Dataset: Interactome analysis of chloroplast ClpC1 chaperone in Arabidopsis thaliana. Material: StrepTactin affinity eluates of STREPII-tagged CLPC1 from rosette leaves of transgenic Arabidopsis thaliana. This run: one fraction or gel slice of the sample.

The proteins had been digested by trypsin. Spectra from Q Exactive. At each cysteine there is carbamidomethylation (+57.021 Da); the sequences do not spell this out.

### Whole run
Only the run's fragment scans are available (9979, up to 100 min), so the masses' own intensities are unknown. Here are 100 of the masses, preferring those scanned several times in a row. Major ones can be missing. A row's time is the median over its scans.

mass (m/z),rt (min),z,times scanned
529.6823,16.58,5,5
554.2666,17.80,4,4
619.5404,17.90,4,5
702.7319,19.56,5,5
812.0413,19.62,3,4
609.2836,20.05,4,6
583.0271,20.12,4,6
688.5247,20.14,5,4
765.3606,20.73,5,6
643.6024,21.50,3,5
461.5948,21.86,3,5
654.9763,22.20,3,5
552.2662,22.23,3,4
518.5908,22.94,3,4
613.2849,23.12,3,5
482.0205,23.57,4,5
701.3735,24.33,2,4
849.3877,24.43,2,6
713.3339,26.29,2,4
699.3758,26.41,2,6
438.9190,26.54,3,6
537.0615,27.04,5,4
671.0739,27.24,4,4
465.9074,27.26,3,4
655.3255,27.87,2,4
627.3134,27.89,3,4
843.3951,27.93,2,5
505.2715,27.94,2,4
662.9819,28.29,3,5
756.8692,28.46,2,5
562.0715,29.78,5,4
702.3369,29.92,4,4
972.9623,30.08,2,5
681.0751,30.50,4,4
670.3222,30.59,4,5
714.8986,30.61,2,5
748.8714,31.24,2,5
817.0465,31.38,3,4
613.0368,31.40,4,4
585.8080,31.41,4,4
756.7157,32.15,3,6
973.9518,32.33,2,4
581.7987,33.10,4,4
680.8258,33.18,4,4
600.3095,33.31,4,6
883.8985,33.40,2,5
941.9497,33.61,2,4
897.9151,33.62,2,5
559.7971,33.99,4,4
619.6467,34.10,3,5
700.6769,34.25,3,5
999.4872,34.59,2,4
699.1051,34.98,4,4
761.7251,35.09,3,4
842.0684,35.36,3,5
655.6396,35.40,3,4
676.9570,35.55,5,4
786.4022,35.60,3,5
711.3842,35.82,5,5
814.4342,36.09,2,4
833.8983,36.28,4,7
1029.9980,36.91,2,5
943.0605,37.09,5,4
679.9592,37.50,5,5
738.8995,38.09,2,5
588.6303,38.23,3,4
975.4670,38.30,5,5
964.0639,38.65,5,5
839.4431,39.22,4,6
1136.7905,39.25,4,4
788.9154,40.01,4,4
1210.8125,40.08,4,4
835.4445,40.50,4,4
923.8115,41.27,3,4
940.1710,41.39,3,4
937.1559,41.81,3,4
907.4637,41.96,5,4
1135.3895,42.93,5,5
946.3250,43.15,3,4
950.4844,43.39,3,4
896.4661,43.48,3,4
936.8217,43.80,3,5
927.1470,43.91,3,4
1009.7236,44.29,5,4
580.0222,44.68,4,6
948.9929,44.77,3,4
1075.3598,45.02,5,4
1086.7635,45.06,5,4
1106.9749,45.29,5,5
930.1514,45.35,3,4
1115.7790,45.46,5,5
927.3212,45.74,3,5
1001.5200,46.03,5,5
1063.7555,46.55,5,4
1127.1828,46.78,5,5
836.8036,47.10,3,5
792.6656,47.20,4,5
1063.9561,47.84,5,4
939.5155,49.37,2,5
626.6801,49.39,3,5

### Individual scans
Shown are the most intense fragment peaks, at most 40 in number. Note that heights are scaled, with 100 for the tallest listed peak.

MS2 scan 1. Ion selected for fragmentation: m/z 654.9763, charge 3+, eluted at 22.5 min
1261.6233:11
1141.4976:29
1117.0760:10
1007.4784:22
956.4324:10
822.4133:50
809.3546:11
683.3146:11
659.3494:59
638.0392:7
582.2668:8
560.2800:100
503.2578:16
Candidate: NAHSATTWSGQYVGGAEAR
Certainty: 0.90
Source protein: Streptavidin (P22629, Streptomyces avidinii), a common contaminant
Marked peaks: 503.2578: y5, 560.2800: y6, 659.3494: y7, 822.4133: y8, 1007.4784: y10, 582.2668: b6, 683.3146: b7, 956.4324: b9, 1141.4976: b11

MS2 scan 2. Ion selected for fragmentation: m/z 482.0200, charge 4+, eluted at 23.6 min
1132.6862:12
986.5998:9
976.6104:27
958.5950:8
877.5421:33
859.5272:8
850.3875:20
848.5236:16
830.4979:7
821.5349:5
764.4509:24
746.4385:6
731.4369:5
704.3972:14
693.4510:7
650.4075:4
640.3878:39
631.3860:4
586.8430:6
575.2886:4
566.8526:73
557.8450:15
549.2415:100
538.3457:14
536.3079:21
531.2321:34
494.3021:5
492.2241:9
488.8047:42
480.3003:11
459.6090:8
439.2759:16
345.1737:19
Candidate: HPQEGPFGVVINRPLHK
Certainty: 0.99
Source protein: F14M2.10 protein (F14M2.10, Q9LQ30)
Marked peaks: 494.3021: y4, 650.4075: y5, 764.4509: y6, 877.5421: y7, 439.2759: y7^2, 976.6104: y8, 488.8047: y8^2, 538.3457: y9^2, 1132.6862: y10, 566.8526: y10^2, 640.3878: y11^2, 459.6090: y12^3, 492.2241: b4, 549.2415: b5, 850.3875: b8, 480.3003: y8-NH3^2, 345.1737: b3-H2O, 531.2321: b5-H2O

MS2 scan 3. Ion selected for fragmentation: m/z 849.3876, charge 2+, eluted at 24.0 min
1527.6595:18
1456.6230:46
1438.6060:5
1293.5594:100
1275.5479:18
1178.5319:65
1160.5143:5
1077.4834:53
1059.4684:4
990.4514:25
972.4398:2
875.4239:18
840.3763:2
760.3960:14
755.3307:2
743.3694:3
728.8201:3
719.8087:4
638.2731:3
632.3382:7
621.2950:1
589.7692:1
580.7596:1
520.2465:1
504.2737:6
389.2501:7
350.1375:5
Candidate: GLAYDTSDDQQDITR
Certainty: 0.99
Source protein: Ribulose bisphosphate carboxylase/oxygenase activase, chloroplastic (RCA, P10896)
Marked peaks: 389.2501: y3, 504.2737: y4, 632.3382: y5, 760.3960: y6, 875.4239: y7, 990.4514: y8, 1077.4834: y9, 1178.5319: y10, 589.7692: y10^2, 1293.5594: y11, 1456.6230: y12, 728.8201: y12^2, 1527.6595: y13, 520.2465: b5, 621.2950: b6, 743.3694: y6-NH3, 972.4398: y8-H2O, 1059.4684: y9-H2O, 1160.5143: y10-H2O, 580.7596: y10-H2O^2, 1275.5479: y11-H2O, 638.2731: y11-H2O^2, 1438.6060: y12-H2O, 719.8087: y12-H2O^2, 755.3307: y13-H2O^2, 840.3763: precursor-H2O^2, 350.1375: internal AYD

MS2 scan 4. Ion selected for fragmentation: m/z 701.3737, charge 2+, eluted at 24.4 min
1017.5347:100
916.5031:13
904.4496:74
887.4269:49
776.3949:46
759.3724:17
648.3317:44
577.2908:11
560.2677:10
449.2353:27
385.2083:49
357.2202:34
Candidate: GLDVIQQAQSGTGK
Certainty: 0.90
Source protein: Eukaryotic initiation factor 4A-1 (EIF4A1, P41376) (or a close relative)
Marked peaks: 449.2353: y5, 577.2908: y6, 648.3317: y7, 776.3949: y8, 904.4496: y9, 1017.5347: y10, 385.2083: b4, 560.2677: y6-NH3, 887.4269: y9-NH3

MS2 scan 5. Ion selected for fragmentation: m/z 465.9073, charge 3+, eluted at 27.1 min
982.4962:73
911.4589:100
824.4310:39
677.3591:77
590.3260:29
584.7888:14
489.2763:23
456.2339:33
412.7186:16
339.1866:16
Candidate: LNWASFSTGEKR
Certainty: 0.70
Alternative assignments: INWASFSTGEKR, probability 0.25
Leucine and isoleucine cannot be told apart here.
Source protein: Polyadenylate-binding protein RBP47A (RBP47A, F4I3B3) (or a close relative)
Marked peaks for the leading candidate: 489.2763: y4, 590.3260: y5, 677.3591: y6, 339.1866: y6^2, 824.4310: y7, 412.7186: y7^2, 911.4589: y8, 456.2339: y8^2, 982.4962: y9, 584.7888: y10^2

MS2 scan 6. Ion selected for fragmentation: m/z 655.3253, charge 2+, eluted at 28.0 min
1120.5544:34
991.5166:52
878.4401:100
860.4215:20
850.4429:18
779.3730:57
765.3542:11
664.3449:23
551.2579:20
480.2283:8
Candidate: LGEHNIDVLEGN
Certainty: 0.99
Source protein: Trypsin (P00761, Sus scrofa), a common contaminant
Marked peaks: 551.2579: b5, 664.3449: b6, 779.3730: b7, 878.4401: b8, 991.5166: b9, 1120.5544: b10, 860.4215: b8-H2O, 850.4429: a8

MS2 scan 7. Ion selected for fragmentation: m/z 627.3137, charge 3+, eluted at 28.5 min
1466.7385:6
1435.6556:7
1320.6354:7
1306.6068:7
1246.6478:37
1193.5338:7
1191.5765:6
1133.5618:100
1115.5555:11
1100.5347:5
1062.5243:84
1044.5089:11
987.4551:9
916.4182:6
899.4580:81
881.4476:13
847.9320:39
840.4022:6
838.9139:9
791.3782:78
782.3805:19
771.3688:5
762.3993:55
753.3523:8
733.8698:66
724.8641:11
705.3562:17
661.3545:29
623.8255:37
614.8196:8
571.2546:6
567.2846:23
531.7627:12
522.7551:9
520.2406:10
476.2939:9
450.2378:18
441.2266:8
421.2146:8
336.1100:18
Candidate: ANLN[+0.9840]GYLAYHTGQSLEK
Certainty: 0.99
Source protein: ATP-dependent Clp protease proteolytic subunit 5, chloroplastic (CLPP5, Q9S834)
Marked peaks: 661.3545: y6, 762.3993: y7, 899.4580: y8, 450.2378: y8^2, 1062.5243: y9, 531.7627: y9^2, 1133.5618: y10, 567.2846: y10^2, 1246.6478: y11, 623.8255: y11^2, 705.3562: y12^2, 1466.7385: y13, 733.8698: y13^2, 791.3782: y14^2, 847.9320: y15^2, 881.4476: y8-H2O, 441.2266: y8-H2O^2, 1044.5089: y9-H2O, 522.7551: y9-H2O^2, 1115.5555: y10-H2O, 614.8196: y11-H2O^2, 724.8641: y13-H2O^2, 782.3805: y14-H2O^2, 838.9139: y15-H2O^2, 1100.5347: b10-H2O

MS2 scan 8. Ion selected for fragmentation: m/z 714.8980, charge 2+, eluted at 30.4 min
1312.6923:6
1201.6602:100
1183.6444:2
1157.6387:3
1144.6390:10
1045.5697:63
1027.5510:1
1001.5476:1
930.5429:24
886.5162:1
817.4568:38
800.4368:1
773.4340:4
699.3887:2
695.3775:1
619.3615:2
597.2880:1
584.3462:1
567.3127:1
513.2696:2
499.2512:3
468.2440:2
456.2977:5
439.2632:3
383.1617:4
Candidate: VQGVDITPYPIAR
Certainty: 0.99
Source protein: MD-2-related lipid recognition domain-containing protein / ML domain-containing protein (At3g11780, F4J7G5)
Marked peaks: 456.2977: y4, 619.3615: y5, 817.4568: y7, 930.5429: y8, 1045.5697: y9, 1144.6390: y10, 1201.6602: y11, 499.2512: b5, 1183.6444: b11, 439.2632: y4-NH3, 699.3887: y6-NH3, 800.4368: y7-NH3, 1027.5510: y9-H2O, 1312.6923: y12-NH3, 695.3775: b7-H2O

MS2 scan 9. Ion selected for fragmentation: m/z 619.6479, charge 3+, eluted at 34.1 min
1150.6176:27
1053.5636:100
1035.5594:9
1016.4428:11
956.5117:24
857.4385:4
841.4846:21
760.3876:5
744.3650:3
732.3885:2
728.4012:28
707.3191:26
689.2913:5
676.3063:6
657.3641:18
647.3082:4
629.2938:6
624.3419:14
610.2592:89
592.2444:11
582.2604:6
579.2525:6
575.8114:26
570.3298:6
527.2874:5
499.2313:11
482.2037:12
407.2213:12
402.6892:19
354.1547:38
Candidate: GSAHEQPPPDLASYLFK
Certainty: 0.99
Source protein: ATP-dependent Clp protease proteolytic subunit-related protein 4, chloroplastic (CLPR4, Q8LB10)
Marked peaks: 570.3298: y4, 657.3641: y5, 728.4012: y6, 841.4846: y7, 956.5117: y8, 1053.5636: y9, 527.2874: y9^2, 1150.6176: y10, 575.8114: y10^2, 624.3419: y11^2, 482.2037: b5, 610.2592: b6, 707.3191: b7, 354.1547: b7^2, 402.6892: b8^2, 1016.4428: b10, 1035.5594: y9-H2O, 592.2444: b6-H2O, 647.3082: internal PDLASY

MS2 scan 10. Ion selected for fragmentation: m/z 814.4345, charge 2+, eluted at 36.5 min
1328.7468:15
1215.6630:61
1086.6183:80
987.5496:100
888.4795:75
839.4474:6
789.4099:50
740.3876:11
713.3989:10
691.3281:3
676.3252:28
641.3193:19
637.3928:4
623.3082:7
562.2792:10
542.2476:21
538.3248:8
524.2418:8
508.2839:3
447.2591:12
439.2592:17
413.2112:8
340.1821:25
Candidate: DSPLEVVVLNDSGGVK
Certainty: 0.99
Source protein: Glyceraldehyde-3-phosphate dehydrogenase GAPB, chloroplastic (GAPB, P25857)
Marked peaks: 447.2591: y5, 562.2792: y6, 676.3252: y7, 789.4099: y8, 888.4795: y9, 987.5496: y10, 1086.6183: y11, 1215.6630: y12, 1328.7468: y13, 713.3989: y14^2, 413.2112: b4, 542.2476: b5, 641.3193: b6, 740.3876: b7, 839.4474: b8, 524.2418: b5-H2O, 623.3082: b6-H2O, 439.2592: internal PLEV, 538.3248: internal PLEVV, 637.3928: internal PLEVVV

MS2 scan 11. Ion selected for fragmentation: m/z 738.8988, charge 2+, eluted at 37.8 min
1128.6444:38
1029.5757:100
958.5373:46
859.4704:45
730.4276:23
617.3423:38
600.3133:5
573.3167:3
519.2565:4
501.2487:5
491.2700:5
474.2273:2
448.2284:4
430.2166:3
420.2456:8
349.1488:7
Candidate: GSGFVAVEIPFTPR
Certainty: 0.90
Source protein: Chaperone protein ClpC1, chloroplastic (CLPC1, Q9FI56) (or a close relative)
Marked peaks: 617.3423: y5, 730.4276: y6, 859.4704: y7, 958.5373: y8, 1029.5757: y9, 1128.6444: y10, 349.1488: b4, 519.2565: b6, 501.2487: b6-H2O, 600.3133: b7-H2O

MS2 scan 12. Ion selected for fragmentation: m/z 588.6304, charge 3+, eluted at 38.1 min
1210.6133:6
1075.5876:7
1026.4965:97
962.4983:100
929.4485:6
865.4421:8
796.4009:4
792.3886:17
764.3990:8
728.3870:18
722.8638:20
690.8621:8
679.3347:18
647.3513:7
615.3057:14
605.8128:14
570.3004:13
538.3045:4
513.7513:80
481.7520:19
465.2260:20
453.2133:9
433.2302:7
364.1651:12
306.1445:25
Candidate: TAFSFALPHIM[+15.9949]GWNR
Certainty: 0.99
Source protein: Single-stranded DNA-binding protein WHY2, mitochondrial (WHY2, Q8VYF7)
Marked peaks: 792.3886: y6, 929.4485: y7, 465.2260: y7^2, 1026.4965: y8, 513.7513: y8^2, 570.3004: y9^2, 1210.6133: y10, 605.8128: y10^2, 679.3347: y11^2, 722.8638: y12^2, 796.4009: y13^2, 615.3057: y5-CH4SO, 728.3870: y6-CH4SO, 865.4421: y7-CH4SO, 962.4983: y8-CH4SO, 481.7520: y8-CH4SO^2, 1075.5876: y9-CH4SO, 647.3513: y11-CH4SO^2, 690.8621: y12-CH4SO^2, 764.3990: y13-CH4SO^2, 306.1445: internal AFS, 453.2133: internal AFSF

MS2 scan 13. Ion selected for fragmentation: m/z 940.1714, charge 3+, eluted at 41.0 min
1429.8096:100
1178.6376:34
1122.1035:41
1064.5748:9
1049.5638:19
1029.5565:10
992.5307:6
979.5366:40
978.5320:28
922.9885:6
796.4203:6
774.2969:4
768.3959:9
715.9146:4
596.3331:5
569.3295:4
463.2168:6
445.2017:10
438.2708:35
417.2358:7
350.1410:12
Candidate: EYGLIDAVIDDGKPGLIAPIGDGTPPPK
Certainty: 0.90
Source protein: ATP-dependent Clp protease proteolytic subunit 3, chloroplastic (CLPP3, Q9SXJ6)
Marked peaks: 438.2708: y4, 596.3331: y6, 768.3959: y8, 978.5320: y10, 1049.5638: y11, 1429.8096: y15, 922.9885: y19^2, 979.5366: y20^2, 1064.5748: y22^2, 1122.1035: y23^2, 1178.6376: y24^2, 350.1410: b3, 463.2168: b4, 445.2017: b4-H2O

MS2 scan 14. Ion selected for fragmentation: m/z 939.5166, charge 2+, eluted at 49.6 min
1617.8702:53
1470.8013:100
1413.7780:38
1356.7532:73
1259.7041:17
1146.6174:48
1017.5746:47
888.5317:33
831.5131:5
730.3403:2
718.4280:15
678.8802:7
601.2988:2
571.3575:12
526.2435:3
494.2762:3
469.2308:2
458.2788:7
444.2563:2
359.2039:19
Candidate: LFFGGPLEEGLFLVSPR
Certainty: 0.99
Source protein: hypothetical protein (At3g29240, A0A384KBC8)
Marked peaks: 359.2039: y3, 458.2788: y4, 571.3575: y5, 718.4280: y6, 831.5131: y7, 888.5317: y8, 1017.5746: y9, 1146.6174: y10, 1259.7041: y11, 1356.7532: y12, 678.8802: y12^2, 1413.7780: y13, 1470.8013: y14, 1617.8702: y15, 469.2308: internal PLEE

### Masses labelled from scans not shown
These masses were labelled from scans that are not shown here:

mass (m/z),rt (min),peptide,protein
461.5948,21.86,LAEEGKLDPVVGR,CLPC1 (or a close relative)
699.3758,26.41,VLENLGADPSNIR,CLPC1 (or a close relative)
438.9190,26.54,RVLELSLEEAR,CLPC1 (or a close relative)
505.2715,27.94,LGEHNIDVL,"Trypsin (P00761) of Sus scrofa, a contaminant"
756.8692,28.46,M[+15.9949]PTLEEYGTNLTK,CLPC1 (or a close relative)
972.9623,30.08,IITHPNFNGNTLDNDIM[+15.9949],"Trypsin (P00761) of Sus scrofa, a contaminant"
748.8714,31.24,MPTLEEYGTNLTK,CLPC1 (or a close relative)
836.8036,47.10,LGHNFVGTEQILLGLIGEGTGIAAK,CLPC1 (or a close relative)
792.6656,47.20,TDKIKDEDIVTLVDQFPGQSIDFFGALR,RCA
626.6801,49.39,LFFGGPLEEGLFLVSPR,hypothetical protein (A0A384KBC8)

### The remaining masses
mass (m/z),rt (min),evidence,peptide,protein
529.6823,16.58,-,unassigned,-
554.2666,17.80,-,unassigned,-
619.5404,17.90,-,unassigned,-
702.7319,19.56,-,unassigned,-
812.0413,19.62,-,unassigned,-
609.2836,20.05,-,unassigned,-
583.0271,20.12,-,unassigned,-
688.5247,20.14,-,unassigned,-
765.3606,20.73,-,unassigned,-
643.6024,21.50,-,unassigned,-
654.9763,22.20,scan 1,NAHSATTWSGQYVGGAEAR,"Streptavidin (P22629) of Streptomyces avidinii, a contaminant"
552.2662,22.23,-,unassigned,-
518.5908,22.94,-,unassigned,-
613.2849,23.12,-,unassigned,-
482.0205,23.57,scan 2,HPQEGPFGVVINRPLHK,F14M2.10
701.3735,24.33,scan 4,GLDVIQQAQSGTGK,EIF4A1 (or a close relative)
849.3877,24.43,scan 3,GLAYDTSDDQQDITR,RCA
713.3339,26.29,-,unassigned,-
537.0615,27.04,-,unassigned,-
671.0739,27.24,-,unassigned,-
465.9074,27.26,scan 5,LNWASFSTGEKR (I or L uncertain),RBP47A (or a close relative)
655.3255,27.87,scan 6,LGEHNIDVLEGN,"Trypsin (P00761) of Sus scrofa, a contaminant"
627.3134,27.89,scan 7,ANLN[+0.9840]GYLAYHTGQSLEK,CLPP5
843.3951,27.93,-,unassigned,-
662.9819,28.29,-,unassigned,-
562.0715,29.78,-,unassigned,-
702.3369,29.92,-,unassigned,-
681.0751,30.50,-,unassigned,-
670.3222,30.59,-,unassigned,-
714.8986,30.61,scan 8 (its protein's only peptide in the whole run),VQGVDITPYPIAR,MD-2-related lipid recognition domain-containing protein / ML domain-containing protein (F4J7G5) (rests on one peptide)
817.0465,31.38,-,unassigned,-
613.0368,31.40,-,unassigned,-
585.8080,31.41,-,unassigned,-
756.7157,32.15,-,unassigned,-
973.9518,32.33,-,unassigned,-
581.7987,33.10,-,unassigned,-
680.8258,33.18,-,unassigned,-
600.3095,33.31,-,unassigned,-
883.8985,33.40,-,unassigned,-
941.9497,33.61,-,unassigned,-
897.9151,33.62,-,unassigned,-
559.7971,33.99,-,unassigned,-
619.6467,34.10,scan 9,GSAHEQPPPDLASYLFK,CLPR4
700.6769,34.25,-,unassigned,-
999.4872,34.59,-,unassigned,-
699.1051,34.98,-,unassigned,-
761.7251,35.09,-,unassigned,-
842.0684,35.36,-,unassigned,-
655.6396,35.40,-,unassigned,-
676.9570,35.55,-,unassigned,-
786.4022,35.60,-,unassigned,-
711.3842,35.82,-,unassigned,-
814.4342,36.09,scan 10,DSPLEVVVLNDSGGVK,GAPB
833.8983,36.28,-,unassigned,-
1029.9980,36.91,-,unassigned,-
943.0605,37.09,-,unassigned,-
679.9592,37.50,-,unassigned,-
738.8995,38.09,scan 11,GSGFVAVEIPFTPR,CLPC1 (or a close relative)
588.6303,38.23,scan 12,TAFSFALPHIM[+15.9949]GWNR,WHY2
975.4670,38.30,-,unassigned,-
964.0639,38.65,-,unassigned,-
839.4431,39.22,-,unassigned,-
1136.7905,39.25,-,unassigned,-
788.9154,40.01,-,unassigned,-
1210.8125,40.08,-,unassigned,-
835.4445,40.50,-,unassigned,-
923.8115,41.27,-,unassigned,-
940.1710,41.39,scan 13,EYGLIDAVIDDGKPGLIAPIGDGTPPPK,CLPP3
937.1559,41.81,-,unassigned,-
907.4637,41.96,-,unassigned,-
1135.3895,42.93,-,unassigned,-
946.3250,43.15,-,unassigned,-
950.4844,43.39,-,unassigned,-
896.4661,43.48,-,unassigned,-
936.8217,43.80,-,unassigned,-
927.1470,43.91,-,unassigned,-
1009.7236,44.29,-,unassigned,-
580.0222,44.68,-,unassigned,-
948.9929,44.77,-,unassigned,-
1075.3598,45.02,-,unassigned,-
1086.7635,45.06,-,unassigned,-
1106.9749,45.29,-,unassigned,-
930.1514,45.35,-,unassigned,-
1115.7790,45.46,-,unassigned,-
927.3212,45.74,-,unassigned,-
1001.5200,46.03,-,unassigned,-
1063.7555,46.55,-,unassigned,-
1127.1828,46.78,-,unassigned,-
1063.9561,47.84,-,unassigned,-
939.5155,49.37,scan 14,LFFGGPLEEGLFLVSPR,hypothetical protein (A0A384KBC8)

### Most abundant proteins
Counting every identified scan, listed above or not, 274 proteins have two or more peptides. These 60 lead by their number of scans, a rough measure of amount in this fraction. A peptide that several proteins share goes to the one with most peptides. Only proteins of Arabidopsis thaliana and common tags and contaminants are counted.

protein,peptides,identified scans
"Chaperone protein ClpC1, chloroplastic (CLPC1, Q9FI56)",59,354
"Trypsin (P00761, Sus scrofa), a common contaminant",26,142
"Ribulose bisphosphate carboxylase/oxygenase activase, chloroplastic (RCA, P10896)",24,51
"hypothetical protein (At3g29240, A0A384KBC8)",13,45
"Polyadenylate-binding protein RBP47A (RBP47A, F4I3B3)",11,38
"Flocculation protein (DUF1296) (At3g07660, Q0WUY5)",16,26
"At1g63610 (F24D7.19, Q9CAC8)",11,25
"Single-stranded DNA-binding protein WHY2, mitochondrial (WHY2, Q8VYF7)",8,25
"Germin-like protein subfamily 3 member 1 (GLP1, P94040)",4,25
"Glyceraldehyde-3-phosphate dehydrogenase GAPC2, cytosolic (GAPC2, Q9FX54)",15,24
"Elongation factor Tu, chloroplastic (TUFA, P17745)",14,20
"Glyceraldehyde-3-phosphate dehydrogenase GAPB, chloroplastic (GAPB, P25857)",13,19
"Elongation factor 1-alpha 1 (A1, P0DH99)",11,19
"hypothetical protein (At1g75460, A0A178W5M9)",7,19
"Glyceraldehyde-3-phosphate dehydrogenase GAPA1, chloroplastic (GAPA1, P25856)",11,18
"F14M2.10 protein (F14M2.10, Q9LQ30)",7,18
"Thiamine thiazole synthase, chloroplastic (THI1, Q38814)",9,17
"Ribulose bisphosphate carboxylase small subunit 1A, chloroplastic (RBCS-1A, P10795)",8,17
"Beta carbonic anhydrase 1, chloroplastic (BCA1, P27140)",10,16
"Streptavidin (P22629, Streptomyces avidinii), a common contaminant",4,16
"Chaperone protein dnaJ A6, chloroplastic (DJA6, Q9SJZ7)",10,15
"Alanine-tRNA ligase, putative (DUF760) (At1g48450, Q9LP80)",10,15
"Large ribosomal subunit protein uL13c (RPL13, Q9SYL9)",7,15
"At2g20550 (At2g20550, Q9SIL4)",11,13
"ATP synthase subunit alpha, chloroplastic (atpA, P56757)",9,13
"Actin-7 (ACT7, P53492)",8,13
"Large ribosomal subunit protein uL4c (RPL4, O50061)",7,13
"ATP-dependent Clp protease proteolytic subunit 4, chloroplastic (CLPP4, Q94B60)",7,12
"ATP-dependent Clp protease proteolytic subunit-related protein 1, chloroplastic (CLPR1, Q9XJ35)",7,12
"Protease Do-like 1, chloroplastic (DEGP1, O22609)",9,11
"ATP-dependent Clp protease proteolytic subunit-related protein 3, chloroplastic (CLPR3, Q8L770)",8,11
"Large ribosomal subunit protein uL6c (RPL6, O23049)",7,11
"ATP-dependent Clp protease proteolytic subunit-related protein 4, chloroplastic (CLPR4, Q8LB10)",5,11
"Thioredoxin F1, chloroplastic (At3g02730, Q9XFH8)",7,10
"ATP-dependent Clp protease ATP-binding subunit CLPT2, chloroplastic (CLPT2, Q8GW78)",7,10
"14-3-3-like protein GF14 chi (GRF1, P42643)",6,10
"Beta carbonic anhydrase 2, chloroplastic (BCA2, P42737)",6,10
"ATP-dependent Clp protease proteolytic subunit 5, chloroplastic (CLPP5, Q9S834)",5,10
"Keratin, type II cytoskeletal 1 (KRT1, P04264, Homo sapiens), a common contaminant",8,9
"Tubulin alpha-6 chain (TUBA6, P29511)",7,9
"Transketolase-1, chloroplastic (TKL-1, Q8RWV0)",6,9
"Ribulose bisphosphate carboxylase small subunit 2B, chloroplastic (RBCS-2B, P10797) (or a close relative)",6,9
"Large ribosomal subunit protein bL9c (RPL9, P25864)",6,9
"Protochlorophyllide reductase B, chloroplastic (PORB, P21218)",6,9
"26S proteasome non-ATPase regulatory subunit 8 homolog A (RPN12A, Q9SGW3)",5,9
"ATP-dependent Clp protease proteolytic subunit-related protein 2, chloroplastic (CLPR2, Q9XJ36)",4,9
"Probable inactive shikimate kinase like 2, chloroplastic (SKL2, O82290)",7,8
"Probable plastid-lipid-associated protein 1, chloroplastic (PAP1, O81439)",7,8
"Small ribosomal subunit protein eS4z (RPS4A, Q93VH9) (or a close relative)",6,8
"Thioredoxin H3 (TRX3, Q42403)",6,8
"Nitrilase 1 (NIT1, P32961)",6,8
"Small ribosomal subunit protein eS6y (RPS6B, P51430)",6,8
"chlorophyllase (AT9943_LOCUS1703, A0A7G2DRS7)",6,8
"14-3-3-like protein G-BOX factor 14 lambda (GRF6, P48349)",4,8
"14-3-3-like protein GF14 omega (GRF2, Q01525)",4,8
"Small ribosomal subunit protein bS16cy (RPS16-1, O65686)",3,8
"Small ribosomal subunit protein uS3c (rps3, P56798)",3,8
"ATP-dependent Clp protease proteolytic subunit 3, chloroplastic (CLPP3, Q9SXJ6)",3,8
"Uncharacterized protein (C24_LOCUS20762, A0A5S9Y0X2)",7,7
"Bifunctional monothiol glutaredoxin-S16, chloroplastic (GRXS16, Q8H7F6)",6,7